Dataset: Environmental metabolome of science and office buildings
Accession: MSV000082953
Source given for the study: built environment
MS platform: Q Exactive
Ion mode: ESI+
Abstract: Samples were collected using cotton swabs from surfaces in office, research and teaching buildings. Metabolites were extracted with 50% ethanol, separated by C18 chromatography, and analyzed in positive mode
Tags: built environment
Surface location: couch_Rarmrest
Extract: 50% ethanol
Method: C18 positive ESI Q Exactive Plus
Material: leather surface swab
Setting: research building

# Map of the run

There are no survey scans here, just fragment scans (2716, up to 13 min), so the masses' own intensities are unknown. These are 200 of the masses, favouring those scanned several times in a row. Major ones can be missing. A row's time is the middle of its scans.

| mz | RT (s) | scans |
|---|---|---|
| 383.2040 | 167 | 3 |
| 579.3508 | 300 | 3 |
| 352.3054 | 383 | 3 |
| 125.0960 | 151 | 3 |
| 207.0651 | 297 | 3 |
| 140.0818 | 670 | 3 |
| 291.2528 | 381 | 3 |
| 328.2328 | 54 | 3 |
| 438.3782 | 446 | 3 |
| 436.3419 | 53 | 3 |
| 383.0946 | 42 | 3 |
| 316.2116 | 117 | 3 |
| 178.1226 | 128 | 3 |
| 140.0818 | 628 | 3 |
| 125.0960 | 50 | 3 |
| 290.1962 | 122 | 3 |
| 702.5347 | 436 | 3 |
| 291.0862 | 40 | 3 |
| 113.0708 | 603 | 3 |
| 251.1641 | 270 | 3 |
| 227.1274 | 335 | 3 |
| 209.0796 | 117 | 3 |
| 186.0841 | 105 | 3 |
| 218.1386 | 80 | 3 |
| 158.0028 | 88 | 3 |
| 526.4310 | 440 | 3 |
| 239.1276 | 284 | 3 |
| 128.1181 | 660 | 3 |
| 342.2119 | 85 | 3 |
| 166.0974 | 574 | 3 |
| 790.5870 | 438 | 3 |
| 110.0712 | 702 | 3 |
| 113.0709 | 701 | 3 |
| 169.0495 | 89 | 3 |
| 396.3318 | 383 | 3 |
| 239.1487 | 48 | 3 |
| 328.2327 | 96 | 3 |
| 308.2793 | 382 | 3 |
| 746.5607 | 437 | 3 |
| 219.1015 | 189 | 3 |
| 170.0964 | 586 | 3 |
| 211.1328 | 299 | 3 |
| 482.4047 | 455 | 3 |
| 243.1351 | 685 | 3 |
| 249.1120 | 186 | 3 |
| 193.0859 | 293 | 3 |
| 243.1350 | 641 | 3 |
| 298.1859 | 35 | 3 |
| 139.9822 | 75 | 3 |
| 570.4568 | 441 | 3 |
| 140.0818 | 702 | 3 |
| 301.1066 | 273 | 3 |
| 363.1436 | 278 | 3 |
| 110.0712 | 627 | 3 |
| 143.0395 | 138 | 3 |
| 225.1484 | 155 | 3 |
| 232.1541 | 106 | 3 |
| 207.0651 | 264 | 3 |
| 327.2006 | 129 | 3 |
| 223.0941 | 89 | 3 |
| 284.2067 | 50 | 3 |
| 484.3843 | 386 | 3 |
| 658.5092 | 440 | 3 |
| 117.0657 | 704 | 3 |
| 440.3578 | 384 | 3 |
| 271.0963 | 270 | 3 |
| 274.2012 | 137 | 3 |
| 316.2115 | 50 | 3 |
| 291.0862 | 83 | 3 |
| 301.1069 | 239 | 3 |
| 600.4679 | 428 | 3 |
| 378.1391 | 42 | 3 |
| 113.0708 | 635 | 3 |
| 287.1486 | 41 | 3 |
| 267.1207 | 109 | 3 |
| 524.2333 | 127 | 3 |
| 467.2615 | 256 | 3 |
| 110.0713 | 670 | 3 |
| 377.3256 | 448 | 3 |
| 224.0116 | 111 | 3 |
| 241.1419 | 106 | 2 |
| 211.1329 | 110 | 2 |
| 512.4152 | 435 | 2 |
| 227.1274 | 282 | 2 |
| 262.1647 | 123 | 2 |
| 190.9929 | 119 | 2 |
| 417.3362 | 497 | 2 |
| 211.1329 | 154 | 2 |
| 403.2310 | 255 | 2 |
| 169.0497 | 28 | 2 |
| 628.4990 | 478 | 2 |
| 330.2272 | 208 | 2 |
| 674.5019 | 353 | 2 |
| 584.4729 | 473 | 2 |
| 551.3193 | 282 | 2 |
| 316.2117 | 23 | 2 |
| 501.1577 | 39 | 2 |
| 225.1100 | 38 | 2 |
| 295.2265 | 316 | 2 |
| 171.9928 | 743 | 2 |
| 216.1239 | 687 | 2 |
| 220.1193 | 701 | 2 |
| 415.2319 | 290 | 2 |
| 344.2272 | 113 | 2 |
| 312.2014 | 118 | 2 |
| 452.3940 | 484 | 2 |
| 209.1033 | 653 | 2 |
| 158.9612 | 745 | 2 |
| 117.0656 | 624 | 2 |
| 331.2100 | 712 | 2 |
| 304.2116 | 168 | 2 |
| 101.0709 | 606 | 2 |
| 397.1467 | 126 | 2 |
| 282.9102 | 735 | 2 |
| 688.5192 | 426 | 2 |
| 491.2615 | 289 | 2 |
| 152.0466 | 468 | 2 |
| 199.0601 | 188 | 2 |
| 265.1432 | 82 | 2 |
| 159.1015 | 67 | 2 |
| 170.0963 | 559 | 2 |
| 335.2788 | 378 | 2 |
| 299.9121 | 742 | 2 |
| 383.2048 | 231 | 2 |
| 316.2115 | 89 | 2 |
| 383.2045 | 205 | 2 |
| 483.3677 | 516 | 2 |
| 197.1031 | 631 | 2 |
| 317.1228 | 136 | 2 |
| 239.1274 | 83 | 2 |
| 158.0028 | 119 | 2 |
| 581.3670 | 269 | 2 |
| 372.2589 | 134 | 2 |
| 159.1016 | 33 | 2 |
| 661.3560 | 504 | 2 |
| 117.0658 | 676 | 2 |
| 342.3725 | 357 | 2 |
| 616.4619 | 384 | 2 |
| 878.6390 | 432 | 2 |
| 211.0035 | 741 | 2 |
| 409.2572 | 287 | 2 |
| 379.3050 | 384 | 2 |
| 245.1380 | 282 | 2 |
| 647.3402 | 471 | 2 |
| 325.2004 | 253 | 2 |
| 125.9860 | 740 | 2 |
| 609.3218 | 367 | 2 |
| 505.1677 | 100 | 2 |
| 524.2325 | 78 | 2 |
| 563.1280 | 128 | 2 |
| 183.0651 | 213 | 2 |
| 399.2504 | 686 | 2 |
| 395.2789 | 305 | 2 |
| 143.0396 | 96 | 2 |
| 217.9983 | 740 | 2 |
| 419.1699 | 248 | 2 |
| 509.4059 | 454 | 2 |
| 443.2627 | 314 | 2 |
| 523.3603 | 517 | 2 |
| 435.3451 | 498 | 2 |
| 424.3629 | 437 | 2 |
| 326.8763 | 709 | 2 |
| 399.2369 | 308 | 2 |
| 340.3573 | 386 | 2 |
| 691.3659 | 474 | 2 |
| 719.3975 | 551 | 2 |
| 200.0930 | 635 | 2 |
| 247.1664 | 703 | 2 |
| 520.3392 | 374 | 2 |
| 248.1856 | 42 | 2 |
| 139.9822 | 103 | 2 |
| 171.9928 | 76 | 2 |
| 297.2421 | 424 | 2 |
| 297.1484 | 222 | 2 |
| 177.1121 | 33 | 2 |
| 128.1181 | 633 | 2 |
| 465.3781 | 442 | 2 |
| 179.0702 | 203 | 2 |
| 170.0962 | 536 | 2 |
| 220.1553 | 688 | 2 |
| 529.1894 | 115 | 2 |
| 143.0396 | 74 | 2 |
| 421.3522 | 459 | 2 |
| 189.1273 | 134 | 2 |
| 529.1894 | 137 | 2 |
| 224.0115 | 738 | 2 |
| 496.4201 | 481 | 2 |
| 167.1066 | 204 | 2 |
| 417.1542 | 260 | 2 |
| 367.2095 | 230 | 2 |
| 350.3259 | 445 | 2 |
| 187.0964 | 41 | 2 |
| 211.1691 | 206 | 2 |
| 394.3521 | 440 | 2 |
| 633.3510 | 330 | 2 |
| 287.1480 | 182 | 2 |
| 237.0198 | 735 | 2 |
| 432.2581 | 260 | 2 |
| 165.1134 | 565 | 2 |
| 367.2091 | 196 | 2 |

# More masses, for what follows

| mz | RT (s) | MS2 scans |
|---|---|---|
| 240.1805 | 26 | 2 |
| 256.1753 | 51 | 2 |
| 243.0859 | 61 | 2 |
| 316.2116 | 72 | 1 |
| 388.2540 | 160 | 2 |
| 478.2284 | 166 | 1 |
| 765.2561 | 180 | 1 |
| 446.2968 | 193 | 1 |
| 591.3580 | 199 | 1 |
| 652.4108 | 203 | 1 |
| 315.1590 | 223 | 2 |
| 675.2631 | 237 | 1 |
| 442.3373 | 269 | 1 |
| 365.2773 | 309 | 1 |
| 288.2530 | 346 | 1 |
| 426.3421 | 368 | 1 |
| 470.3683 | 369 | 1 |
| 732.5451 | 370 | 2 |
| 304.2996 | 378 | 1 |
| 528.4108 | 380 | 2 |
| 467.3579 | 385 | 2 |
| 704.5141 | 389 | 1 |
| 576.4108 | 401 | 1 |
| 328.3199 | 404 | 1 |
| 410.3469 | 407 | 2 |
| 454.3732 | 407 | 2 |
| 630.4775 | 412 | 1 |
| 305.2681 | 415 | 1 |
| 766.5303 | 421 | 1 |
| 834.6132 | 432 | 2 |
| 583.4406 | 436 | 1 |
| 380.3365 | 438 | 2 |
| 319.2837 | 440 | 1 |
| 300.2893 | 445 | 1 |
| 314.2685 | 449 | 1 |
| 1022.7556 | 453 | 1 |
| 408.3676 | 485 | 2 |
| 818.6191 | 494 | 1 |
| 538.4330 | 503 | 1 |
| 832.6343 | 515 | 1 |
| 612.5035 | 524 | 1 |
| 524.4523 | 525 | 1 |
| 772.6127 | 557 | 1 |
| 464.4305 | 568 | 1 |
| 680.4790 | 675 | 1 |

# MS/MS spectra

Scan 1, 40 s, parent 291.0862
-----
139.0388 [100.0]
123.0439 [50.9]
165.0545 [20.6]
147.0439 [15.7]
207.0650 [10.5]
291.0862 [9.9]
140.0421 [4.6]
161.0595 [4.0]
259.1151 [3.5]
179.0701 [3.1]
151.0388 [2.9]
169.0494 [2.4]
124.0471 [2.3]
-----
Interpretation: [M+H]+ of epicatechin (C15H14O6); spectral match. Oc1cc(O)c2c(c1)OC(c1ccc(O)c(O)c1)C(O)C2 The spectrum does not separate it from 3`,4,4`,5,7-Pentahydroxyflavan (Oc1cc(O)c2c(c1)OC(c1ccc(O)c(O)c1)CC2O). Belongs to Flavonoids.
Peak formulas, by exact mass:
- 291.0862 C15H15O6+ precursor
- 207.0650 C11H11O4+ loss of C4H4O2
- 179.0701 C10H11O3+ loss of C5H4O3
- 169.0494 C8H9O4+ loss of C7H6O2
- 165.0545 C9H9O3+ loss of C6H6O3
- 161.0595 C10H9O2+ loss of C5H6O4
- 151.0388 C8H7O3+ loss of C7H8O3
- 147.0439 C9H7O2+ loss of C6H8O4
- 139.0388 C7H7O3+ loss of C8H8O3
- 123.0439 C7H7O2+ loss of C8H8O4

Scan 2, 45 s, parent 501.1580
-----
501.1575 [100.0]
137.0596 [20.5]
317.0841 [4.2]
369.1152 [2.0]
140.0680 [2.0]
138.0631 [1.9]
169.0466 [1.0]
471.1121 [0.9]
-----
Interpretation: Tentatively Kelampayoside A, COc1cc(OC2OC(COC3OCC(O)(CO)C3O)C(O)C(O)C2O)cc(OC)c1OC or a related isomer (C20H30O13, [M+Na]+).
Chance of each structure for C20H30O13 [M+Na]+:
- Kelampayoside A, COc1cc(OC2OC(COC3OCC(O)(CO)C3O)C(O)C(O)C2O)cc(OC)c1OC: 0.10
- COc1cc(OC2OC(COC3OCC(O)C(O)C3O)C(O)C(O)C2O)cc(OC)c1OC: 0.05
- other: 0.85
Peak formulas, by exact mass:
- 501.1575 C20H30NaO13+ precursor
- 471.1121 C18H24NaO13+ loss of C2H6
- 369.1152 C15H22NaO9+ loss of C5H8O4
- 317.0841 C11H18NaO9+ loss of C9H12O4
- 169.0466 C6H10NaO4+
- 137.0596 C8H9O2+

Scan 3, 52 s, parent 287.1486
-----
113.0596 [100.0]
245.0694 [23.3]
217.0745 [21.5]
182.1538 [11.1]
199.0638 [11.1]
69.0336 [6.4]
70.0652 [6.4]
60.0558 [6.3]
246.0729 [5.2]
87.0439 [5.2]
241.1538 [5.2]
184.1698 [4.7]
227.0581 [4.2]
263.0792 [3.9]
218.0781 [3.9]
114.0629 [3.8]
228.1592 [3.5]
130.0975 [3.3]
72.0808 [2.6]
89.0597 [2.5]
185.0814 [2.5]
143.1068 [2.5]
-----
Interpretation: Likely C=C(C)C(=O)OCCOCCOCCOC(=O)C(=C)C (C14H22O6, [M+H]+).
Chance of each structure for C14H22O6 [M+H]+:
- C=C(C)C(=O)OCCOCCOCCOC(=O)C(=C)C: 0.74
- other: 0.26
Peak formulas, by exact mass:
- 113.0596 C6H9O2+ from *CCOC(=O)C(=C)C
- 87.0439 C4H7O2+ from *OC(=O)C(=C)C
- 69.0336 C4H5O+ from *C(=O)C(=C)C

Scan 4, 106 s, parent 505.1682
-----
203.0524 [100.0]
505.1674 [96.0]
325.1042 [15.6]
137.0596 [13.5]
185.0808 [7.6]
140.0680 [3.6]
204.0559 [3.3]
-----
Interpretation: Tentatively Hovetrichoside A, COc1cc(C(CO)C(OC2OC(CO)C(O)C(O)C2O)c2ccc(O)c(OC)c2)ccc1O or a related isomer (C23H30O11, [M+Na]+). Likely class: Stilbenes.
Peak formulas, by exact mass:
- 505.1674 C23H30NaO11+ precursor
- 325.1042 C17H18NaO5+ loss of C6H12O6
- 203.0524 C6H12NaO6+
- 185.0808 C9H13O4+
- 137.0596 C8H9O2+

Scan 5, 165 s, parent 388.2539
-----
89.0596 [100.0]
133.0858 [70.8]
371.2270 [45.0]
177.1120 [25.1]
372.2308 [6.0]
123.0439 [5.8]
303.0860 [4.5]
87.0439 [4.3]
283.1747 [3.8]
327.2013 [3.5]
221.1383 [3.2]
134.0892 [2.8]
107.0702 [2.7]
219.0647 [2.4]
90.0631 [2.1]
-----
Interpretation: [M+NH4]+ of C16H34O9: Octaethylene glycol, OCCOCCOCCOCCOCCOCCOCCOCCO. Likely class: Organooxygen compounds.
Chance of each structure for C16H34O9 [M+NH4]+:
- Octaethylene glycol, OCCOCCOCCOCCOCCOCCOCCOCCO: 0.90
- other: 0.10
Peak formulas, by exact mass:
- 371.2270 C16H35O9+ loss of NH3
- 177.1120 C8H17O4+ from *CCOCCOCCOCCO
- 133.0858 C6H13O3+ from *CCOCCOCCO
- 123.0439 C7H7O2+
- 89.0596 C4H9O2+ from *CCOCCO
- 87.0439 C4H7O2+

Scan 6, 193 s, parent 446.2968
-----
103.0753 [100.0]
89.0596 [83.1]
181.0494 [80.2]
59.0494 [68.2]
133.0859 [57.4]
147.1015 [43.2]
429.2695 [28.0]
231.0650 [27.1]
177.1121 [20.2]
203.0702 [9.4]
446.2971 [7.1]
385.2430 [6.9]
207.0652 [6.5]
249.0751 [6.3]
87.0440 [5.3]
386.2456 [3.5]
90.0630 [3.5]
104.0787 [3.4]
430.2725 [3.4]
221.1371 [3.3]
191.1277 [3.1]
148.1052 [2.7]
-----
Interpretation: Likely nonaethylene glycol monomethyl ether, COCCOCCOCCOCCOCCOCCOCCOCCOCCO (C19H40O10, [M+NH4]+). Likely class: Organooxygen compounds.
Chance of each structure for C19H40O10 [M+NH4]+:
- nonaethylene glycol monomethyl ether, COCCOCCOCCOCCOCCOCCOCCOCCOCCO: 0.73
- other: 0.27
Peak formulas, by exact mass:
- 446.2971 C19H44NO10+ precursor
- 429.2695 C19H41O10+ loss of NH3
- 385.2430 C17H37O9+ loss of C2H7NO
- 207.0652 C11H11O4+
- 203.0702 C12H11O3+
- 181.0494 C9H9O4+
- 177.1121 C8H17O4+
- 147.1015 C7H15O3+ from *CCOCCOCCOC
- 133.0859 C6H13O3+
- 103.0753 C5H11O2+ from *CCOCCOC
- 89.0596 C4H9O2+
- 87.0440 C4H7O2+
- 59.0494 C3H7O+

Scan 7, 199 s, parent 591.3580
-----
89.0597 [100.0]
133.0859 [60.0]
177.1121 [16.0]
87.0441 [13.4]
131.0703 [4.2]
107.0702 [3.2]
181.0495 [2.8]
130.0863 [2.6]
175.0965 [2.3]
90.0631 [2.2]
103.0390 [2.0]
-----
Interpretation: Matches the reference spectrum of HO-PEG13-OH. Formula C26H54O14, ion [M+H]+, structure O(CCOCCOCCO)CCOCCOCCOCCOCCOCCOCCOCCOCCOCCO.
Peak formulas, by exact mass:
- 177.1121 C8H17O4+ from *CCOCCOCCOCCO
- 175.0965 C8H15O4+
- 133.0859 C6H13O3+ from *CCOCCOCCO
- 131.0703 C6H11O3+
- 89.0597 C4H9O2+ from *CCOCCO
- 87.0441 C4H7O2+

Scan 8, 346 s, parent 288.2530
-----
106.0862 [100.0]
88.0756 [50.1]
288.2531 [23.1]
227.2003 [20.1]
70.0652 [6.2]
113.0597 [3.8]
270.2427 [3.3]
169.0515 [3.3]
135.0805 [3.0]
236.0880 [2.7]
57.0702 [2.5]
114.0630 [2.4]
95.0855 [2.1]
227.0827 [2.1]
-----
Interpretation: Level 2: Lauryl diethanolamide | C16H33NO3 | [M+H]+ | CCCCCCCCCCCC(=O)N(CCO)CCO Chain isomers are possible. Class: Lipids and lipid-like molecules / Fatty Acyls.
Peak formulas, by exact mass:
- 288.2531 C16H34NO3+ precursor
- 270.2427 C16H32NO2+ loss of H2O
- 227.2003 C14H27O2+ loss of C2H7NO
- 106.0862 C4H12NO2+ loss of C12H22O
- 95.0855 C7H11+
- 88.0756 C4H10NO+
- 70.0652 C4H8N+
- 57.0702 C4H9+

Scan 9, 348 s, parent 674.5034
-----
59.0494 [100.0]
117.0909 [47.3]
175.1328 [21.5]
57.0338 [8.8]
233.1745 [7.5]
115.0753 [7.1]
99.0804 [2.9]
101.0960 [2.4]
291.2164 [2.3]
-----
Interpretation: [M+NH4]+ of C33H68O12: PPG (11), CC(O)COC(C)COC(C)COC(C)COC(C)COC(C)COC(C)COC(C)COC(C)COC(C)COC(C)CO. Likely class: Organooxygen compounds.
Chance of each structure for C33H68O12 [M+NH4]+:
- PPG (11), CC(O)COC(C)COC(C)COC(C)COC(C)COC(C)COC(C)COC(C)COC(C)COC(C)COC(C)CO: 0.94
- other: 0.06
Peak formulas, by exact mass:
- 233.1745 C12H25O4+
- 175.1328 C9H19O3+
- 117.0909 C6H13O2+
- 115.0753 C6H11O2+
- 59.0494 C3H7O+
- 57.0338 C3H5O+

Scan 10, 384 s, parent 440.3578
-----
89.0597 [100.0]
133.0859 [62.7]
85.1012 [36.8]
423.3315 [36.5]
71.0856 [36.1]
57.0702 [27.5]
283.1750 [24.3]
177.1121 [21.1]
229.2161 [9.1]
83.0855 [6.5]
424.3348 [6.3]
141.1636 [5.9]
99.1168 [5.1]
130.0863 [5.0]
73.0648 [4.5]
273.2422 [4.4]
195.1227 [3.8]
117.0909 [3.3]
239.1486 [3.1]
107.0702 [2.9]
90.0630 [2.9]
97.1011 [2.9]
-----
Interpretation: Tentatively CCCCCCCCCCOCCOCCOCCOCCOCCOCCO or a related isomer (C22H46O7, [M+NH4]+). Likely class: Organooxygen compounds.
Peak formulas, by exact mass:
- 423.3315 C22H47O7+ loss of NH3
- 283.1750 C12H27O7+ loss of C10H23N
- 229.2161 C14H29O2+
- 177.1121 C8H17O4+
- 141.1636 C10H21+
- 133.0859 C6H13O3+
- 99.1168 C7H15+
- 89.0597 C4H9O2+
- 85.1012 C6H13+
- 83.0855 C6H11+
- 73.0648 C4H9O+
- 71.0856 C5H11+
- 57.0702 C4H9+

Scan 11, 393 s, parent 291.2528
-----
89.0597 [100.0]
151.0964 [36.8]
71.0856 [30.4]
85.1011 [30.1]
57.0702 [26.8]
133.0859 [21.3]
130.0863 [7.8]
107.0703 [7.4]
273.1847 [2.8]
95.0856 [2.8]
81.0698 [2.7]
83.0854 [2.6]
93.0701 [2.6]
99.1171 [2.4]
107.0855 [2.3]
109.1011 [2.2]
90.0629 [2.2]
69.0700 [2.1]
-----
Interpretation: [M+H]+ of C16H34O4; probably 2-[2-(2-decoxyethoxy)ethoxy]ethanol, CCCCCCCCCCOCCOCCOCCO or a near isomer. Likely class: Organooxygen compounds.
Peak formulas, by exact mass:
- 151.0964 C6H15O4+ loss of C10H20
- 107.0703 C4H11O3+ loss of C12H24O
- 85.1011 C6H13+
- 71.0856 C5H11+
- 57.0702 C4H9+

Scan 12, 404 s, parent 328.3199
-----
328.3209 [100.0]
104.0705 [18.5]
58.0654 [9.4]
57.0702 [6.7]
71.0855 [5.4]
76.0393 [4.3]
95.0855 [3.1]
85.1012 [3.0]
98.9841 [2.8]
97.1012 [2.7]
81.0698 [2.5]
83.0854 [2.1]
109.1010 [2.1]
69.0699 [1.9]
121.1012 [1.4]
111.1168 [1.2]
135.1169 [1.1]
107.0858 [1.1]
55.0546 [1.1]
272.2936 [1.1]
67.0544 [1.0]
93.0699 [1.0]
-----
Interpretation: [M+H]+ of C20H41NO2; probably carboxymethyl-hexadecyl-dimethylazanium, CCCCCCCCCCCCCCCC[N+](C)(C)CC(=O)[O-] or a near isomer. Likely class: Carboxylic acids and derivatives.
Peak formulas, by exact mass:
- 328.3209 C20H42NO2+ precursor
- 272.2936 C17H38NO+ loss of C3H4O
- 135.1169 C10H15+
- 121.1012 C9H13+
- 111.1168 C8H15+
- 109.1010 C8H13+
- 107.0858 C8H11+
- 104.0705 C4H10NO2+
- 97.1012 C7H13+
- 95.0855 C7H11+
- 93.0699 C7H9+
- 85.1012 C6H13+
- 83.0854 C6H11+
- 81.0698 C6H9+
- 76.0393 C2H6NO2+
- 71.0855 C5H11+
- 69.0699 C5H9+
- 67.0544 C5H7+
- 58.0654 C3H8N+
- 57.0702 C4H9+
- 55.0546 C4H7+

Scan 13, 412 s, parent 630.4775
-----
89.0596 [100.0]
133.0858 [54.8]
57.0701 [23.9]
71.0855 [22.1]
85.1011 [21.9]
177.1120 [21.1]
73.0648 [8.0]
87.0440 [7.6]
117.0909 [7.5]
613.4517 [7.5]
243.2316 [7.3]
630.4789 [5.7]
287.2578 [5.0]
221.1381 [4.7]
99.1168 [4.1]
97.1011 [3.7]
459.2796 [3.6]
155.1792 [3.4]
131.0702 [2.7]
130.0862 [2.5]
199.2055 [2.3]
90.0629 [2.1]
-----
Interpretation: Tentatively CCCCCCCCCCCOCCOCCOCCOCCOCCOCCOCCOCCOCCOCCO or a related isomer (C31H64O11, [M+NH4]+). Likely class: Organooxygen compounds.
Peak formulas, by exact mass:
- 630.4789 C31H68NO11+ precursor
- 613.4517 C31H65O11+ loss of NH3
- 287.2578 C17H35O3+
- 243.2316 C15H31O2+
- 221.1381 C10H21O5+
- 177.1120 C8H17O4+
- 133.0858 C6H13O3+
- 117.0909 C6H13O2+
- 99.1168 C7H15+
- 89.0596 C4H9O2+
- 87.0440 C4H7O2+
- 85.1011 C6H13+
- 73.0648 C4H9O+
- 71.0855 C5H11+
- 57.0701 C4H9+

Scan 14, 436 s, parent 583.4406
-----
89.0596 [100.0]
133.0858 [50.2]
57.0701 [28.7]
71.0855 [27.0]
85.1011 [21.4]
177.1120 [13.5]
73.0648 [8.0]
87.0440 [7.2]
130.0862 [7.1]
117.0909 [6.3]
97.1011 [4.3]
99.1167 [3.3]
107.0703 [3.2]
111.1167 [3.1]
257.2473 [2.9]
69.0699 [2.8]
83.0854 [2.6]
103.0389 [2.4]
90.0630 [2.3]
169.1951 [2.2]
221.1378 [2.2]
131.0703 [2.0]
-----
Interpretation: [M+H]+ of C30H62O10; probably Polidocanol, CCCCCCCCCCCCOCCOCCOCCOCCOCCOCCOCCOCCOCCO or a near isomer. Likely class: Organooxygen compounds.
Peak formulas, by exact mass:
- 177.1120 C8H17O4+
- 133.0858 C6H13O3+
- 117.0909 C6H13O2+
- 97.1011 C7H13+
- 89.0596 C4H9O2+
- 87.0440 C4H7O2+
- 85.1011 C6H13+
- 73.0648 C4H9O+
- 71.0855 C5H11+
- 57.0701 C4H9+

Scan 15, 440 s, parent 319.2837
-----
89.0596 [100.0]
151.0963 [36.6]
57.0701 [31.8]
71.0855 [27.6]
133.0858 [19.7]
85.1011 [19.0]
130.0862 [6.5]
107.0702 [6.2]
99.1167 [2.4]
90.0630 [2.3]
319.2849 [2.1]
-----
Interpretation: Neutral formula C18H38O4 ([M+H]+); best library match Triethylene Glycol Monododecyl Ether, SMILES CCCCCCCCCCCCOCCOCCOCCO. The spectrum does not place double bonds or branches.
Peak formulas, by exact mass:
- 319.2849 C18H39O4+ precursor
- 151.0963 C6H15O4+ loss of C12H24
- 107.0702 C4H11O3+
- 99.1167 C7H15+
- 85.1011 C6H13+
- 71.0855 C5H11+
- 57.0701 C4H9+

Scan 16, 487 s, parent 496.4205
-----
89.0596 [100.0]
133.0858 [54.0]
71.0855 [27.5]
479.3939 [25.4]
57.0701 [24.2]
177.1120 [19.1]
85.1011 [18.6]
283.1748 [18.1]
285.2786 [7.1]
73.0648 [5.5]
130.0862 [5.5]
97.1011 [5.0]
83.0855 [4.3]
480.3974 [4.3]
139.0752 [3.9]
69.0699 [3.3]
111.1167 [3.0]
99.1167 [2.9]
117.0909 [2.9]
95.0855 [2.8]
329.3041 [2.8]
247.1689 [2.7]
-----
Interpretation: Tentatively 3,6,9,12,15,18-Hexaoxadotriacontan-1-ol, CCCCCCCCCCCCCCOCCOCCOCCOCCOCCOCCO or a related isomer (C26H54O7, [M+NH4]+). Likely class: Organooxygen compounds.
Peak formulas, by exact mass:
- 479.3939 C26H55O7+ loss of NH3
- 283.1748 C12H27O7+
- 97.1011 C7H13+
- 85.1011 C6H13+
- 83.0855 C6H11+
- 73.0648 C4H9O+
- 71.0855 C5H11+
- 57.0701 C4H9+

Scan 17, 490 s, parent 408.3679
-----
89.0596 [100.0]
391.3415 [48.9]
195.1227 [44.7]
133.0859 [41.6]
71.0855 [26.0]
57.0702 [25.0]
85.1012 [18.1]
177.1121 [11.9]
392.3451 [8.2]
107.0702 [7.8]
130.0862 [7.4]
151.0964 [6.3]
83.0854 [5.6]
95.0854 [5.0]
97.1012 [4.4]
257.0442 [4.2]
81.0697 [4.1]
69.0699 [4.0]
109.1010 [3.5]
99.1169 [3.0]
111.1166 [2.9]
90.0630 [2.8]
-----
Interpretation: Tentatively 2-[2-[2-(2-tetradecoxyethoxy)ethoxy]ethoxy]ethanol, CCCCCCCCCCCCCCOCCOCCOCCOCCO or a related isomer (C22H46O5, [M+NH4]+). Likely class: Organooxygen compounds.
Peak formulas, by exact mass:
- 391.3415 C22H47O5+ loss of NH3
- 195.1227 C8H19O5+
- 151.0964 C6H15O4+
- 107.0702 C4H11O3+
- 97.1012 C7H13+
- 95.0854 C7H11+
- 85.1012 C6H13+
- 83.0854 C6H11+
- 81.0697 C6H9+
- 71.0855 C5H11+
- 57.0702 C4H9+

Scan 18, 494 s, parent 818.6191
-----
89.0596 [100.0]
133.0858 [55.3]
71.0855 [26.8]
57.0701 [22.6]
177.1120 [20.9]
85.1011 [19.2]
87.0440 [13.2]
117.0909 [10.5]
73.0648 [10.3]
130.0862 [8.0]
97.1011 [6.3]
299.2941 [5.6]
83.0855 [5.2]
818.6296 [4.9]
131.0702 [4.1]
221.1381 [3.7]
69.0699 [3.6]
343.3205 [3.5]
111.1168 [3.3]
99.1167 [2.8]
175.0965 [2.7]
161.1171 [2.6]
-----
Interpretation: Tentatively CCCCCCCCCCCCCCCOCCOCCOCCOCCOCCOCCOCCOCCOCCOCCOCCOCCOCCO or a related isomer (C41H84O14, [M+NH4]+). Likely class: Organooxygen compounds.
Peak formulas, by exact mass:
- 299.2941 C19H39O2+
- 177.1120 C8H17O4+
- 133.0858 C6H13O3+
- 131.0702 C6H11O3+
- 117.0909 C6H13O2+
- 97.1011 C7H13+
- 89.0596 C4H9O2+
- 87.0440 C4H7O2+
- 85.1011 C6H13+
- 83.0855 C6H11+
- 73.0648 C4H9O+
- 71.0855 C5H11+
- 57.0701 C4H9+

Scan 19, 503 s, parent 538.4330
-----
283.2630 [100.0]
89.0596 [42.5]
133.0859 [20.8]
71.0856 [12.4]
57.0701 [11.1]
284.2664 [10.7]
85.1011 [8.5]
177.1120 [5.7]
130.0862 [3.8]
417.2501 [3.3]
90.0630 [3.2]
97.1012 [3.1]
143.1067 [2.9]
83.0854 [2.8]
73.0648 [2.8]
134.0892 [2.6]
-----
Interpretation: Tentatively CCCCCCCCCCCCCCCC(=O)OCCOCCOCCOCCOCCOCCO or a related isomer (C28H56O8, [M+NH4]+).
Peak formulas, by exact mass:
- 283.2630 C18H35O2+
- 85.1011 C6H13+
- 71.0856 C5H11+
- 57.0701 C4H9+

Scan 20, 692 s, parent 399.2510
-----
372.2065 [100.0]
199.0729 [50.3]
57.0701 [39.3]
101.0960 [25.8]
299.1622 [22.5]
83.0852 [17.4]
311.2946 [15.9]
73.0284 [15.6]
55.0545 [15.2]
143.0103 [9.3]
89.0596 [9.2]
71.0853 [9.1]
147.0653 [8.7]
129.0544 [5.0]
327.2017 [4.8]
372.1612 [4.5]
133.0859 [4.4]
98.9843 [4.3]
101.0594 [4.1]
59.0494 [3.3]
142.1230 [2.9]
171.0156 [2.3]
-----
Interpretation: [M+H]+ of C18H39O7P: Tri(butoxyethyl)phosphate, CCCCOCCOP(=O)(OCCOCCCC)OCCOCCCC. Likely class: Organic phosphoric acids and derivatives.
Chance of each structure for C18H39O7P [M+H]+:
- Tri(butoxyethyl)phosphate, CCCCOCCOP(=O)(OCCOCCCC)OCCOCCCC: 0.94
- other: 0.06
Peak formulas, by exact mass:
- 299.1622 C12H28O6P+ from *OP(=O)(OCCOCCCC)OCCOCCCC
- 199.0729 C6H16O5P+
- 147.0653 C6H11O4+
- 143.0103 C2H8O5P+
- 133.0859 C6H13O3+
- 129.0544 C6H9O3+
- 101.0960 C6H13O+ from *CCOCCCC
- 101.0594 C5H9O2+
- 98.9843 H4O4P+
- 89.0596 C4H9O2+
- 83.0852 C6H11+
- 73.0284 C3H5O2+
- 71.0853 C5H11+
- 57.0701 C4H9+ from *CCCC
- 55.0545 C4H7+

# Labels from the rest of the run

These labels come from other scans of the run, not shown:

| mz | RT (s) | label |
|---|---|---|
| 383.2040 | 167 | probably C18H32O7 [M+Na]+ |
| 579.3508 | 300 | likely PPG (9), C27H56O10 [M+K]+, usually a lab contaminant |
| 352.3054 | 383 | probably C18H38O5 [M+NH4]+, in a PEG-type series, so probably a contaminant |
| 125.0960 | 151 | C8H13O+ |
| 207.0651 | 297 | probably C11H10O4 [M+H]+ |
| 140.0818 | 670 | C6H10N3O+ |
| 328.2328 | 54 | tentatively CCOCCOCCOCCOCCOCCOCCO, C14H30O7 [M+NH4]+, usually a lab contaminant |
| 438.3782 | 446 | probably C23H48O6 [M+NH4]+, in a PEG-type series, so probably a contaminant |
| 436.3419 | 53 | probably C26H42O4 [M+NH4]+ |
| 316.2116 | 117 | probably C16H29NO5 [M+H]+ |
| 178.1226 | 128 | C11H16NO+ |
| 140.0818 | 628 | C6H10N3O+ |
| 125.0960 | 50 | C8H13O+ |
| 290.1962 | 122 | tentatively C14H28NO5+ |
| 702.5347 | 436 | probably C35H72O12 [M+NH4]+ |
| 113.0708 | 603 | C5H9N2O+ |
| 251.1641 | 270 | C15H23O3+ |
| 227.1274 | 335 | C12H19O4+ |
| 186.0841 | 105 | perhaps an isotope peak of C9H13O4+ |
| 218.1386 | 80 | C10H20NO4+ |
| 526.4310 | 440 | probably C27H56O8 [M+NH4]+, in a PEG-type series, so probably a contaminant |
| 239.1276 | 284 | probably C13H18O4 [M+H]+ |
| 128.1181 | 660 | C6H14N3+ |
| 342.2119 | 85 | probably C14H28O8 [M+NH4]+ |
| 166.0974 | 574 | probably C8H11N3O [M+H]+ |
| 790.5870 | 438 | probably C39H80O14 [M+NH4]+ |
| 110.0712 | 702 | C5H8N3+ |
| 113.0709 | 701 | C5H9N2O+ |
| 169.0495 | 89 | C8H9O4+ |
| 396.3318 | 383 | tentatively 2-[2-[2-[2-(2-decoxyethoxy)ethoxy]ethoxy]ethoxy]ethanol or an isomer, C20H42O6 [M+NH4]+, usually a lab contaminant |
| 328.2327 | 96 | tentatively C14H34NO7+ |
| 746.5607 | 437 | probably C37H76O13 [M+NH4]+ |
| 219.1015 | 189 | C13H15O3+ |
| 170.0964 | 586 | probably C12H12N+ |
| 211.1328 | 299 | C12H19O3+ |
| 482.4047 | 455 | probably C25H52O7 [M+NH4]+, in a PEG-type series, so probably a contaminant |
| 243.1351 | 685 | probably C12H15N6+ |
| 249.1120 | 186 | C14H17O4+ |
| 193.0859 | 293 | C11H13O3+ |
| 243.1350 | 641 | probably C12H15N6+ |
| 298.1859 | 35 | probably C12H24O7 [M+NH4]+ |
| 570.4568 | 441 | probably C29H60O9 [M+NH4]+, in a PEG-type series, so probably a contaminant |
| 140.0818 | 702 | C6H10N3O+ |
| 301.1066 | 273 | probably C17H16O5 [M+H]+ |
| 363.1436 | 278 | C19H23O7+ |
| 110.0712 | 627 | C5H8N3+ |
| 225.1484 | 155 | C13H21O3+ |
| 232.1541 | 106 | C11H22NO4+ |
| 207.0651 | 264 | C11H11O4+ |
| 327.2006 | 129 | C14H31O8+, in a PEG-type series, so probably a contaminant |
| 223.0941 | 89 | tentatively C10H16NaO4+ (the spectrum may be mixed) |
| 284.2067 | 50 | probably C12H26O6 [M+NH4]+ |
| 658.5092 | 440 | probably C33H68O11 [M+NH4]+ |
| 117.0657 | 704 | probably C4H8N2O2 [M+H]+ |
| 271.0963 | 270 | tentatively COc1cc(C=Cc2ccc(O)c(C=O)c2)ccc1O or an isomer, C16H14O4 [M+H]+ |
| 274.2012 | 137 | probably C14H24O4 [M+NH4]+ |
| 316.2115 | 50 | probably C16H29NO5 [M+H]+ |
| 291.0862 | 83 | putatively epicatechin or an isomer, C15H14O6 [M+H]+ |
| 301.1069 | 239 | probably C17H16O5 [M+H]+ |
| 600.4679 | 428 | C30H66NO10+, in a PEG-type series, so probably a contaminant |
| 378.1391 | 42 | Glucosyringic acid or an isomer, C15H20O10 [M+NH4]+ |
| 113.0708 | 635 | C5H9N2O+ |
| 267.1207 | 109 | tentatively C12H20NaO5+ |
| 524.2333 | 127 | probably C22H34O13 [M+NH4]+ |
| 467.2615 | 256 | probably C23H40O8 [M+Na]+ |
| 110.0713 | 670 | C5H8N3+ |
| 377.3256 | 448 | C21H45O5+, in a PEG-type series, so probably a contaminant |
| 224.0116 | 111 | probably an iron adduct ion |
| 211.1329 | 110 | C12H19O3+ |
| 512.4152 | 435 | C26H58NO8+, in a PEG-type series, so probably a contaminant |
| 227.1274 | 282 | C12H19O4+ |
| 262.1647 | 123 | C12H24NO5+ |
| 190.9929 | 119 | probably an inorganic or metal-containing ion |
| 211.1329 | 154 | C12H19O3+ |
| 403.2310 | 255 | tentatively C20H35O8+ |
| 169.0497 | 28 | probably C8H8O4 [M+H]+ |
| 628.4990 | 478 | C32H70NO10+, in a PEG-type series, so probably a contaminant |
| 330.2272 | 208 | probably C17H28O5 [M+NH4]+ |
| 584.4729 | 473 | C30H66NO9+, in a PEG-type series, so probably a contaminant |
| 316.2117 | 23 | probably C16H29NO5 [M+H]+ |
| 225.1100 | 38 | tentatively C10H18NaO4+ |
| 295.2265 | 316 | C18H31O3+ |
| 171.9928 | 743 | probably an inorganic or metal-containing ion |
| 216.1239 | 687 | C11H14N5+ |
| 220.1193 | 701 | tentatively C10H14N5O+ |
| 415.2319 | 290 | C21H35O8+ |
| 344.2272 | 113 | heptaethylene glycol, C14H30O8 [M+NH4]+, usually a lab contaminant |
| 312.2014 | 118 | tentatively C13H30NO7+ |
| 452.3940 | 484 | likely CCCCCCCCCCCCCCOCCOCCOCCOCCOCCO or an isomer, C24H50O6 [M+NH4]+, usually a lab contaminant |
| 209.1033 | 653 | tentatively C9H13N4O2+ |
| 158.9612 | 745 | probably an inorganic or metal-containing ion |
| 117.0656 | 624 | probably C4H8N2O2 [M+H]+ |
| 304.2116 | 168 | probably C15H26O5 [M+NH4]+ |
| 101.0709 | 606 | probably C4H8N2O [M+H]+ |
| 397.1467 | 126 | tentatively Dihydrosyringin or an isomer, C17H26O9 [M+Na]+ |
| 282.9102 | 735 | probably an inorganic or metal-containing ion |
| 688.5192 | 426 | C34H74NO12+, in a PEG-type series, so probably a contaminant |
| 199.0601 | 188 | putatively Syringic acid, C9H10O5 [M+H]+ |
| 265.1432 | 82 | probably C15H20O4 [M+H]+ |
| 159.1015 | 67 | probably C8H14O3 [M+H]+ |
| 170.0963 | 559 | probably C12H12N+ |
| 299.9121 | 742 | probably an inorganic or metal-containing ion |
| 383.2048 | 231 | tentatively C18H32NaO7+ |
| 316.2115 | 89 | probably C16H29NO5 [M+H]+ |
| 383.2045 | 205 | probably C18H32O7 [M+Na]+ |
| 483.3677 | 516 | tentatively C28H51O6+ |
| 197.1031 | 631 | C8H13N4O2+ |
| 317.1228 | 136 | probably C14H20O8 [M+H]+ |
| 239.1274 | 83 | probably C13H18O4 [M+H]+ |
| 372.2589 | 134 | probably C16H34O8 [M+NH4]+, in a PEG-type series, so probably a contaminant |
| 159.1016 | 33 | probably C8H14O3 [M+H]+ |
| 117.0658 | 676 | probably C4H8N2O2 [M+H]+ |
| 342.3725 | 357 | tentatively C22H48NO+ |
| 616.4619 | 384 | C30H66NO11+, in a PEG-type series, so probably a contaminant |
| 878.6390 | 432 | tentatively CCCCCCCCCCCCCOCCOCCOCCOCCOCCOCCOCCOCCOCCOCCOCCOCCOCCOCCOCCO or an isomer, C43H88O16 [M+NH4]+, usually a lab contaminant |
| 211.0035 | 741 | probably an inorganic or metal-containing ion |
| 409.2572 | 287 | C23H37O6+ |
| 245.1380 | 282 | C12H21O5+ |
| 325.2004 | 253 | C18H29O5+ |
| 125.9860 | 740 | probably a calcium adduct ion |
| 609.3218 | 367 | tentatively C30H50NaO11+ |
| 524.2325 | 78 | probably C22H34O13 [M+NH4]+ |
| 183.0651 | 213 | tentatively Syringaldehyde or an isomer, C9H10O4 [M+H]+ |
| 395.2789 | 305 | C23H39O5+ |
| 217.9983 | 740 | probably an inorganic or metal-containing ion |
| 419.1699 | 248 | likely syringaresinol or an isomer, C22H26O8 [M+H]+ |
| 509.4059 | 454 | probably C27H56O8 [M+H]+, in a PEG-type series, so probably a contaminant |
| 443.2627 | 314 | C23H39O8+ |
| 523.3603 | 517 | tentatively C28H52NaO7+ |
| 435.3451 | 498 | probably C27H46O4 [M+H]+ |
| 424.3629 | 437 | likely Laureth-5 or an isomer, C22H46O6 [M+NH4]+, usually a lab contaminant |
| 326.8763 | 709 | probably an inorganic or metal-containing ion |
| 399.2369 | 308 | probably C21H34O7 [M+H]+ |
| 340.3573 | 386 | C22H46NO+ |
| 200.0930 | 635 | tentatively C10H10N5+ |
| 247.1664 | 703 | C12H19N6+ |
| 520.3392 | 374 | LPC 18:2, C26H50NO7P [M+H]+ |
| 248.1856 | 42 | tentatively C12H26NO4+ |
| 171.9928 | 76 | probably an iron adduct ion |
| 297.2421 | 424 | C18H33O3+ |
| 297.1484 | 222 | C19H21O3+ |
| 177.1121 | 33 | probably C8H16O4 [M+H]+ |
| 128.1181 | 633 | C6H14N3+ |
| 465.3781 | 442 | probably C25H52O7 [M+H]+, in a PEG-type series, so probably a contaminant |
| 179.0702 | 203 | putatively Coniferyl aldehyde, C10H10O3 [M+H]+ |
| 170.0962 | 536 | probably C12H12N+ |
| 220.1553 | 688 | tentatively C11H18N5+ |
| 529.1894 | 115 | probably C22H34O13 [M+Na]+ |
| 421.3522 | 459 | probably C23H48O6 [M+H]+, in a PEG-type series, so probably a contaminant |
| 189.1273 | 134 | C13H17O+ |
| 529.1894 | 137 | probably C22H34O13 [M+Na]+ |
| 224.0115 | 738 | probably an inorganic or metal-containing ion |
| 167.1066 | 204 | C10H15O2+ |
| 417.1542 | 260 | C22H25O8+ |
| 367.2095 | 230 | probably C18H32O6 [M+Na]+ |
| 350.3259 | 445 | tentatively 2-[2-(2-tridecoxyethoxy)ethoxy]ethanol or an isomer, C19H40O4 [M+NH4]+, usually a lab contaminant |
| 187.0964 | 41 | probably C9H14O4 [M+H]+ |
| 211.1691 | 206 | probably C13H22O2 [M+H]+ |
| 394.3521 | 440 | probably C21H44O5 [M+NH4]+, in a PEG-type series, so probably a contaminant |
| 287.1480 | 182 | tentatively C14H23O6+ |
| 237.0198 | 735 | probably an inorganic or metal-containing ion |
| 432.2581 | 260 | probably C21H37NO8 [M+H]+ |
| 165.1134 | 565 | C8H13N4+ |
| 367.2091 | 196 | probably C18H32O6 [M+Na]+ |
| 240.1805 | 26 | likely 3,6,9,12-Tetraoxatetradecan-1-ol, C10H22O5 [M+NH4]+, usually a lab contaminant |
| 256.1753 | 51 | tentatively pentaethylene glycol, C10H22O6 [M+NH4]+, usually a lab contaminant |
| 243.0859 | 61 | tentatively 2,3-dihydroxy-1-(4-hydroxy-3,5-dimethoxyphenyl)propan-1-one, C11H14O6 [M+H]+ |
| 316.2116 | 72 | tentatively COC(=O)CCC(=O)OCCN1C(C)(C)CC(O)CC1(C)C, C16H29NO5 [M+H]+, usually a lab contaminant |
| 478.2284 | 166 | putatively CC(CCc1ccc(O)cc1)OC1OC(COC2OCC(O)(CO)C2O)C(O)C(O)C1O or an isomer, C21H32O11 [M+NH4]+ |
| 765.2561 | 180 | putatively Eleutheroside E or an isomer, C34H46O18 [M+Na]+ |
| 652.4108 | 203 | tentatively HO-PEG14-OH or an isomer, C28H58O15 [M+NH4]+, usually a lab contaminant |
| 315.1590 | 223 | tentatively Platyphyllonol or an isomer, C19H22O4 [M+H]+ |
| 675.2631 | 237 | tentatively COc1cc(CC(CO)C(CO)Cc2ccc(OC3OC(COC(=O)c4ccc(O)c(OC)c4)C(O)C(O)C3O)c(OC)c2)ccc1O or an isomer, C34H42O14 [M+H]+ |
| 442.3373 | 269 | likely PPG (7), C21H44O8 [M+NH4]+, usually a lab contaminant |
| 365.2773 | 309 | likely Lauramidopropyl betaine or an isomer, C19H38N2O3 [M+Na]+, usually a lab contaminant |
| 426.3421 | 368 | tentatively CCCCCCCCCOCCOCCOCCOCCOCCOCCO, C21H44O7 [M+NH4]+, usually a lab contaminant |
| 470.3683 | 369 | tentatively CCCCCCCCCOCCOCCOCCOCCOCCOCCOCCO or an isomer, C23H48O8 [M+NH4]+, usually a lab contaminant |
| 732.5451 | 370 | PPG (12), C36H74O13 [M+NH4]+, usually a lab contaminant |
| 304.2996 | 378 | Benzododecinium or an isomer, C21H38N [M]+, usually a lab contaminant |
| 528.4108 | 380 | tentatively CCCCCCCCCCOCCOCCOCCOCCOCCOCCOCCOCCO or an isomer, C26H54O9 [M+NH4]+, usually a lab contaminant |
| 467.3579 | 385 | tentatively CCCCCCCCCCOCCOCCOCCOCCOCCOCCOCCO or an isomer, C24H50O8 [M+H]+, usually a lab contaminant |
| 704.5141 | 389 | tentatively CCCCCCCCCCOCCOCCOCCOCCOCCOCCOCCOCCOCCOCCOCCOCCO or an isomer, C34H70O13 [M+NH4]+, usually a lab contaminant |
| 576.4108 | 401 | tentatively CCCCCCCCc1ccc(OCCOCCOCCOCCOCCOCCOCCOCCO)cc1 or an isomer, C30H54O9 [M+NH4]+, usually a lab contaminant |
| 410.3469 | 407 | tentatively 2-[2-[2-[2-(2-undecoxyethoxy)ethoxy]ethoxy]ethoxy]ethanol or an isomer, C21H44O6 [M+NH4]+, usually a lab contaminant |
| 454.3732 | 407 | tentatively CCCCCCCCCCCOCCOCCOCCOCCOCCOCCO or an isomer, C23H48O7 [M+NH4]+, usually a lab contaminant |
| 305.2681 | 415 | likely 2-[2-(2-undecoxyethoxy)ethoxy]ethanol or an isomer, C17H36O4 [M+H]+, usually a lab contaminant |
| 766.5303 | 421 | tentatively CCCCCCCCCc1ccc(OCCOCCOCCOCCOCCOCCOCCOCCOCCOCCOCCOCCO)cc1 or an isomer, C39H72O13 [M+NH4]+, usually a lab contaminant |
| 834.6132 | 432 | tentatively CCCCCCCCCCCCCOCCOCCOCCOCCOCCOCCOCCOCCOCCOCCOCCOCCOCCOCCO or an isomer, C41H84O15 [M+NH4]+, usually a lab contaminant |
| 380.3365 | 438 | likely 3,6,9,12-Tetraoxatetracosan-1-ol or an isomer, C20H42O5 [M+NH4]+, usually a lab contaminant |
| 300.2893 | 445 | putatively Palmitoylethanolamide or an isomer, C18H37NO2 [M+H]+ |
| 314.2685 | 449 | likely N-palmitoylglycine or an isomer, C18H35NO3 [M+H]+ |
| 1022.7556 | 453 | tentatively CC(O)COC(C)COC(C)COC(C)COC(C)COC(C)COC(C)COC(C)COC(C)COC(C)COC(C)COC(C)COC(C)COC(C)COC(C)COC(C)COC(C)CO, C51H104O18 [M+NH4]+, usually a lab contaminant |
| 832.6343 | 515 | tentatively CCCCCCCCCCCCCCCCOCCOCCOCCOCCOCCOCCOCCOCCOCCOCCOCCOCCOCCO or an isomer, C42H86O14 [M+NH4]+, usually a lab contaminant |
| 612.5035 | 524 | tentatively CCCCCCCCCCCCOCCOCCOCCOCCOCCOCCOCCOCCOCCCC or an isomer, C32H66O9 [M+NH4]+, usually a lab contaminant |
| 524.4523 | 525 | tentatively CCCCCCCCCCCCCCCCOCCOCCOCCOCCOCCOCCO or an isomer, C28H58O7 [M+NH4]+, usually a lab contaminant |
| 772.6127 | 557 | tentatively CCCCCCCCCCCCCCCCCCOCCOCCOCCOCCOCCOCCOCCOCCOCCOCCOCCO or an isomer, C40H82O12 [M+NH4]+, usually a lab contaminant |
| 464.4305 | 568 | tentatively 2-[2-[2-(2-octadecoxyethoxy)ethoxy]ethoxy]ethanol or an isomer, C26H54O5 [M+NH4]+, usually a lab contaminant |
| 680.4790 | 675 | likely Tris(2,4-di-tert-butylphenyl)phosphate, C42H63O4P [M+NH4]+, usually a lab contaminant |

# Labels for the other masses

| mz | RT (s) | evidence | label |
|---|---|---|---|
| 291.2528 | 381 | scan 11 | likely 2-[2-(2-decoxyethoxy)ethoxy]ethanol or an isomer, C16H34O4 [M+H]+, usually a lab contaminant |
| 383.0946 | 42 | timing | probably [M+Na]+ of the molecule that gives 378.1391 (Glucosyringic acid or an isomer) |
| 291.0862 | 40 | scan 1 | putatively epicatechin or an isomer, C15H14O6 [M+H]+ |
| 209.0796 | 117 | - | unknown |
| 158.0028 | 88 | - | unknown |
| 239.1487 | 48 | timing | probably [M+H]+ of the molecule that gives 256.1753 (tentatively pentaethylene glycol), usually a lab contaminant |
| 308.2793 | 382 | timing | probably [M+NH4]+ of the molecule that gives 291.2528 (likely 2-[2-(2-decoxyethoxy)ethoxy]ethanol or an isomer), usually a lab contaminant |
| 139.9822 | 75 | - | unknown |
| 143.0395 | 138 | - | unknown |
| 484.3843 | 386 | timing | probably [M+NH4]+ of the molecule that gives 467.3579 (tentatively CCCCCCCCCCOCCOCCOCCOCCOCCOCCOCCO or an isomer), usually a lab contaminant |
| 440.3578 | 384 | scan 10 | tentatively CCCCCCCCCCOCCOCCOCCOCCOCCOCCO or an isomer, C22H46O7 [M+NH4]+, usually a lab contaminant |
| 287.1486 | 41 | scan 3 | likely C=C(C)C(=O)OCCOCCOCCOC(=O)C(=C)C, C14H22O6 [M+H]+, usually a lab contaminant |
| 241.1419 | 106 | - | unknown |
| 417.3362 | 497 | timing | probably [M+H-H2O]+ of the molecule that gives 435.3451 (C27H46O4) |
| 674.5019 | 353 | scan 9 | PPG (11), C33H68O12 [M+NH4]+, usually a lab contaminant |
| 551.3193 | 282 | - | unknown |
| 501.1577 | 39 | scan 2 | tentatively Kelampayoside A or an isomer, C20H30O13 [M+Na]+ |
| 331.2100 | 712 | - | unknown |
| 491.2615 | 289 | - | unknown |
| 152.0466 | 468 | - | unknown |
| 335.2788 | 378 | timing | probably [M+H]+ of the molecule that gives 352.3054 (C18H38O5), in a PEG-type series, so probably a contaminant |
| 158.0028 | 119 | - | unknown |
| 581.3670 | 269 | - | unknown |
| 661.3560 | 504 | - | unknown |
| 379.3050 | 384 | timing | probably [M+H]+ of the molecule that gives 396.3318 (C20H42O6), usually a lab contaminant |
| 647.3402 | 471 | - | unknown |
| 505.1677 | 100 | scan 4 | tentatively Hovetrichoside A or an isomer, C23H30O11 [M+Na]+ |
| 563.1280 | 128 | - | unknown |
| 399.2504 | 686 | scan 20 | Tri(butoxyethyl)phosphate, C18H39O7P [M+H]+, usually a lab contaminant |
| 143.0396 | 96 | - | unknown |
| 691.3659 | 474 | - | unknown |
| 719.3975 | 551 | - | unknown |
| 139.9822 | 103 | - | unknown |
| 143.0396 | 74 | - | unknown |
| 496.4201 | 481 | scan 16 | tentatively 3,6,9,12,15,18-Hexaoxadotriacontan-1-ol or an isomer, C26H54O7 [M+NH4]+, usually a lab contaminant |
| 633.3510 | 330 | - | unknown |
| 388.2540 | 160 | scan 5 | Octaethylene glycol, C16H34O9 [M+NH4]+, usually a lab contaminant |
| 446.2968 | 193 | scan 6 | likely nonaethylene glycol monomethyl ether, C19H40O10 [M+NH4]+, usually a lab contaminant |
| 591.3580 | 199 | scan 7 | putatively HO-PEG13-OH, C26H54O14 [M+H]+, usually a lab contaminant |
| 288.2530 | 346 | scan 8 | putatively Lauryl diethanolamide or an isomer, C16H33NO3 [M+H]+, usually a lab contaminant |
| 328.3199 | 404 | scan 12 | likely carboxymethyl-hexadecyl-dimethylazanium or an isomer, C20H41NO2 [M+H]+, usually a lab contaminant |
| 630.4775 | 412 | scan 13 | tentatively CCCCCCCCCCCOCCOCCOCCOCCOCCOCCOCCOCCOCCOCCO or an isomer, C31H64O11 [M+NH4]+, usually a lab contaminant |
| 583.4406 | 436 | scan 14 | likely Polidocanol or an isomer, C30H62O10 [M+H]+, usually a lab contaminant |
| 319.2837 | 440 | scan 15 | putatively Triethylene Glycol Monododecyl Ether or an isomer, C18H38O4 [M+H]+, usually a lab contaminant |
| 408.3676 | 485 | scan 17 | tentatively 2-[2-[2-(2-tetradecoxyethoxy)ethoxy]ethoxy]ethanol or an isomer, C22H46O5 [M+NH4]+, usually a lab contaminant |
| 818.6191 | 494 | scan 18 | tentatively CCCCCCCCCCCCCCCOCCOCCOCCOCCOCCOCCOCCOCCOCCOCCOCCOCCOCCO or an isomer, C41H84O14 [M+NH4]+, usually a lab contaminant |
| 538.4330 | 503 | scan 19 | tentatively CCCCCCCCCCCCCCCC(=O)OCCOCCOCCOCCOCCOCCO or an isomer, C28H56O8 [M+NH4]+, usually a lab contaminant |

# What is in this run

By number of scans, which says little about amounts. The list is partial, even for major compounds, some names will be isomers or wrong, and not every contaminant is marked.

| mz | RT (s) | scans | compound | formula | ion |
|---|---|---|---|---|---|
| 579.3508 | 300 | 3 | likely PPG (9), usually a lab contaminant | C27H56O10 | [M+K]+ |
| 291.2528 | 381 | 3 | likely 2-[2-(2-decoxyethoxy)ethoxy]ethanol or an isomer, usually a lab contaminant | C16H34O4 | [M+H]+ |
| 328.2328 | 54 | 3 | tentatively CCOCCOCCOCCOCCOCCOCCO, usually a lab contaminant | C14H30O7 | [M+NH4]+ |
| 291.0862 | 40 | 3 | putatively epicatechin or an isomer | C15H14O6 | [M+H]+ |
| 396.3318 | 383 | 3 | tentatively 2-[2-[2-[2-(2-decoxyethoxy)ethoxy]ethoxy]ethoxy]ethanol or an isomer, usually a lab contaminant | C20H42O6 | [M+NH4]+ |
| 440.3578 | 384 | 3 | tentatively CCCCCCCCCCOCCOCCOCCOCCOCCOCCO or an isomer, usually a lab contaminant | C22H46O7 | [M+NH4]+ |
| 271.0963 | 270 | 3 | tentatively COc1cc(C=Cc2ccc(O)c(C=O)c2)ccc1O or an isomer | C16H14O4 | [M+H]+ |
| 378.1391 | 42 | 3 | Glucosyringic acid or an isomer | C15H20O10 | [M+NH4]+ |
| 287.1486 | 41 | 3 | likely C=C(C)C(=O)OCCOCCOCCOC(=O)C(=C)C, usually a lab contaminant | C14H22O6 | [M+H]+ |
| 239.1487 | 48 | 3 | tentatively pentaethylene glycol, usually a lab contaminant | C10H22O6 | probably [M+H]+ |
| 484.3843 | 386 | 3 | tentatively CCCCCCCCCCOCCOCCOCCOCCOCCOCCOCCO or an isomer, usually a lab contaminant | C24H50O8 | probably [M+NH4]+ |
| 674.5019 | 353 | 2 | PPG (11), usually a lab contaminant | C33H68O12 | [M+NH4]+ |
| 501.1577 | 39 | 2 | tentatively Kelampayoside A or an isomer | C20H30O13 | [M+Na]+ |
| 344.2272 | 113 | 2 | heptaethylene glycol, usually a lab contaminant | C14H30O8 | [M+NH4]+ |
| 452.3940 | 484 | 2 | likely CCCCCCCCCCCCCCOCCOCCOCCOCCOCCO or an isomer, usually a lab contaminant | C24H50O6 | [M+NH4]+ |
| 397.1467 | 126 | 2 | tentatively Dihydrosyringin or an isomer | C17H26O9 | [M+Na]+ |
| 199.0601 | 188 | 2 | putatively Syringic acid | C9H10O5 | [M+H]+ |
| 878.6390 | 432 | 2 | tentatively CCCCCCCCCCCCCOCCOCCOCCOCCOCCOCCOCCOCCOCCOCCOCCOCCOCCOCCOCCO or an isomer, usually a lab contaminant | C43H88O16 | [M+NH4]+ |
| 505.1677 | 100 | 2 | tentatively Hovetrichoside A or an isomer | C23H30O11 | [M+Na]+ |
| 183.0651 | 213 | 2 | tentatively Syringaldehyde or an isomer | C9H10O4 | [M+H]+ |
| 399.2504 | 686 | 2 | Tri(butoxyethyl)phosphate, usually a lab contaminant | C18H39O7P | [M+H]+ |
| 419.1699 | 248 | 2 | likely syringaresinol or an isomer | C22H26O8 | [M+H]+ |
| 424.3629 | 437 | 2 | likely Laureth-5 or an isomer, usually a lab contaminant | C22H46O6 | [M+NH4]+ |
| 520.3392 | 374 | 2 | LPC 18:2 | C26H50NO7P | [M+H]+ |
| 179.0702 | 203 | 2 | putatively Coniferyl aldehyde | C10H10O3 | [M+H]+ |
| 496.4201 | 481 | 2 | tentatively 3,6,9,12,15,18-Hexaoxadotriacontan-1-ol or an isomer, usually a lab contaminant | C26H54O7 | [M+NH4]+ |
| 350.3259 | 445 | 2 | tentatively 2-[2-(2-tridecoxyethoxy)ethoxy]ethanol or an isomer, usually a lab contaminant | C19H40O4 | [M+NH4]+ |
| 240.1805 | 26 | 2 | likely 3,6,9,12-Tetraoxatetradecan-1-ol, usually a lab contaminant | C10H22O5 | [M+NH4]+ |
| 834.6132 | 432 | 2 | tentatively CCCCCCCCCCCCCOCCOCCOCCOCCOCCOCCOCCOCCOCCOCCOCCOCCOCCOCCO or an isomer, usually a lab contaminant | C41H84O15 | [M+NH4]+ |
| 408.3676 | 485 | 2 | tentatively 2-[2-[2-(2-tetradecoxyethoxy)ethoxy]ethoxy]ethanol or an isomer, usually a lab contaminant | C22H46O5 | [M+NH4]+ |
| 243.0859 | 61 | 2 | tentatively 2,3-dihydroxy-1-(4-hydroxy-3,5-dimethoxyphenyl)propan-1-one | C11H14O6 | [M+H]+ |
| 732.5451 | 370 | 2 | PPG (12), usually a lab contaminant | C36H74O13 | [M+NH4]+ |
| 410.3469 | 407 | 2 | tentatively 2-[2-[2-[2-(2-undecoxyethoxy)ethoxy]ethoxy]ethoxy]ethanol or an isomer, usually a lab contaminant | C21H44O6 | [M+NH4]+ |
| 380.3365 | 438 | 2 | likely 3,6,9,12-Tetraoxatetracosan-1-ol or an isomer, usually a lab contaminant | C20H42O5 | [M+NH4]+ |
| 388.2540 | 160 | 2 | Octaethylene glycol, usually a lab contaminant | C16H34O9 | [M+NH4]+ |
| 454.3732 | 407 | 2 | tentatively CCCCCCCCCCCOCCOCCOCCOCCOCCOCCO or an isomer, usually a lab contaminant | C23H48O7 | [M+NH4]+ |
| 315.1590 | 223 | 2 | tentatively Platyphyllonol or an isomer | C19H22O4 | [M+H]+ |
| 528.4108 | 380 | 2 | tentatively CCCCCCCCCCOCCOCCOCCOCCOCCOCCOCCOCCO or an isomer, usually a lab contaminant | C26H54O9 | [M+NH4]+ |
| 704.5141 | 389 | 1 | tentatively CCCCCCCCCCOCCOCCOCCOCCOCCOCCOCCOCCOCCOCCOCCOCCO or an isomer, usually a lab contaminant | C34H70O13 | [M+NH4]+ |
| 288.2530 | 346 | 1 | putatively Lauryl diethanolamide or an isomer, usually a lab contaminant | C16H33NO3 | [M+H]+ |
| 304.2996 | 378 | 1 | Benzododecinium or an isomer, usually a lab contaminant | C21H38N | [M]+ |
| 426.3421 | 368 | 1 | tentatively CCCCCCCCCOCCOCCOCCOCCOCCOCCO, usually a lab contaminant | C21H44O7 | [M+NH4]+ |
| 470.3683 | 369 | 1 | tentatively CCCCCCCCCOCCOCCOCCOCCOCCOCCOCCO or an isomer, usually a lab contaminant | C23H48O8 | [M+NH4]+ |
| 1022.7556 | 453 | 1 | tentatively CC(O)COC(C)COC(C)COC(C)COC(C)COC(C)COC(C)COC(C)COC(C)COC(C)COC(C)COC(C)COC(C)COC(C)COC(C)COC(C)COC(C)CO, usually a lab contaminant | C51H104O18 | [M+NH4]+ |
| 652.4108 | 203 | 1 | tentatively HO-PEG14-OH or an isomer, usually a lab contaminant | C28H58O15 | [M+NH4]+ |
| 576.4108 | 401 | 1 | tentatively CCCCCCCCc1ccc(OCCOCCOCCOCCOCCOCCOCCOCCO)cc1 or an isomer, usually a lab contaminant | C30H54O9 | [M+NH4]+ |
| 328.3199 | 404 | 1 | likely carboxymethyl-hexadecyl-dimethylazanium or an isomer, usually a lab contaminant | C20H41NO2 | [M+H]+ |
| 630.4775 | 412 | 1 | tentatively CCCCCCCCCCCOCCOCCOCCOCCOCCOCCOCCOCCOCCOCCO or an isomer, usually a lab contaminant | C31H64O11 | [M+NH4]+ |
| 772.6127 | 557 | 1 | tentatively CCCCCCCCCCCCCCCCCCOCCOCCOCCOCCOCCOCCOCCOCCOCCOCCOCCO or an isomer, usually a lab contaminant | C40H82O12 | [M+NH4]+ |
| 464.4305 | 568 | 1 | tentatively 2-[2-[2-(2-octadecoxyethoxy)ethoxy]ethoxy]ethanol or an isomer, usually a lab contaminant | C26H54O5 | [M+NH4]+ |
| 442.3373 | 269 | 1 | likely PPG (7), usually a lab contaminant | C21H44O8 | [M+NH4]+ |
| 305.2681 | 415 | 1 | likely 2-[2-(2-undecoxyethoxy)ethoxy]ethanol or an isomer, usually a lab contaminant | C17H36O4 | [M+H]+ |
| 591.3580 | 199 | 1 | putatively HO-PEG13-OH, usually a lab contaminant | C26H54O14 | [M+H]+ |
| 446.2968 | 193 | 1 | likely nonaethylene glycol monomethyl ether, usually a lab contaminant | C19H40O10 | [M+NH4]+ |
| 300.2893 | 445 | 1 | putatively Palmitoylethanolamide or an isomer | C18H37NO2 | [M+H]+ |
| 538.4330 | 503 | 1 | tentatively CCCCCCCCCCCCCCCC(=O)OCCOCCOCCOCCOCCOCCO or an isomer, usually a lab contaminant | C28H56O8 | [M+NH4]+ |
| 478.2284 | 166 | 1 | putatively CC(CCc1ccc(O)cc1)OC1OC(COC2OCC(O)(CO)C2O)C(O)C(O)C1O or an isomer | C21H32O11 | [M+NH4]+ |
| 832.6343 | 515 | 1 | tentatively CCCCCCCCCCCCCCCCOCCOCCOCCOCCOCCOCCOCCOCCOCCOCCOCCOCCOCCO or an isomer, usually a lab contaminant | C42H86O14 | [M+NH4]+ |
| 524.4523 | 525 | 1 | tentatively CCCCCCCCCCCCCCCCOCCOCCOCCOCCOCCOCCO or an isomer, usually a lab contaminant | C28H58O7 | [M+NH4]+ |
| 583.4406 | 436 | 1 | likely Polidocanol or an isomer, usually a lab contaminant | C30H62O10 | [M+H]+ |
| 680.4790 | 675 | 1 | likely Tris(2,4-di-tert-butylphenyl)phosphate, usually a lab contaminant | C42H63O4P | [M+NH4]+ |
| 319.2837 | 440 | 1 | putatively Triethylene Glycol Monododecyl Ether or an isomer, usually a lab contaminant | C18H38O4 | [M+H]+ |
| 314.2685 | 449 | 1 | likely N-palmitoylglycine or an isomer | C18H35NO3 | [M+H]+ |
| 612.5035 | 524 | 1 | tentatively CCCCCCCCCCCCOCCOCCOCCOCCOCCOCCOCCOCCOCCCC or an isomer, usually a lab contaminant | C32H66O9 | [M+NH4]+ |
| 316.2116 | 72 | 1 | tentatively COC(=O)CCC(=O)OCCN1C(C)(C)CC(O)CC1(C)C, usually a lab contaminant | C16H29NO5 | [M+H]+ |
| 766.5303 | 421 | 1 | tentatively CCCCCCCCCc1ccc(OCCOCCOCCOCCOCCOCCOCCOCCOCCOCCOCCOCCO)cc1 or an isomer, usually a lab contaminant | C39H72O13 | [M+NH4]+ |
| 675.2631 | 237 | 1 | tentatively COc1cc(CC(CO)C(CO)Cc2ccc(OC3OC(COC(=O)c4ccc(O)c(OC)c4)C(O)C(O)C3O)c(OC)c2)ccc1O or an isomer | C34H42O14 | [M+H]+ |
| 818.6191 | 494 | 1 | tentatively CCCCCCCCCCCCCCCOCCOCCOCCOCCOCCOCCOCCOCCOCCOCCOCCOCCOCCO or an isomer, usually a lab contaminant | C41H84O14 | [M+NH4]+ |
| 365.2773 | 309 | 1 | likely Lauramidopropyl betaine or an isomer, usually a lab contaminant | C19H38N2O3 | [M+Na]+ |
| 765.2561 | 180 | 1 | putatively Eleutheroside E or an isomer | C34H46O18 | [M+Na]+ |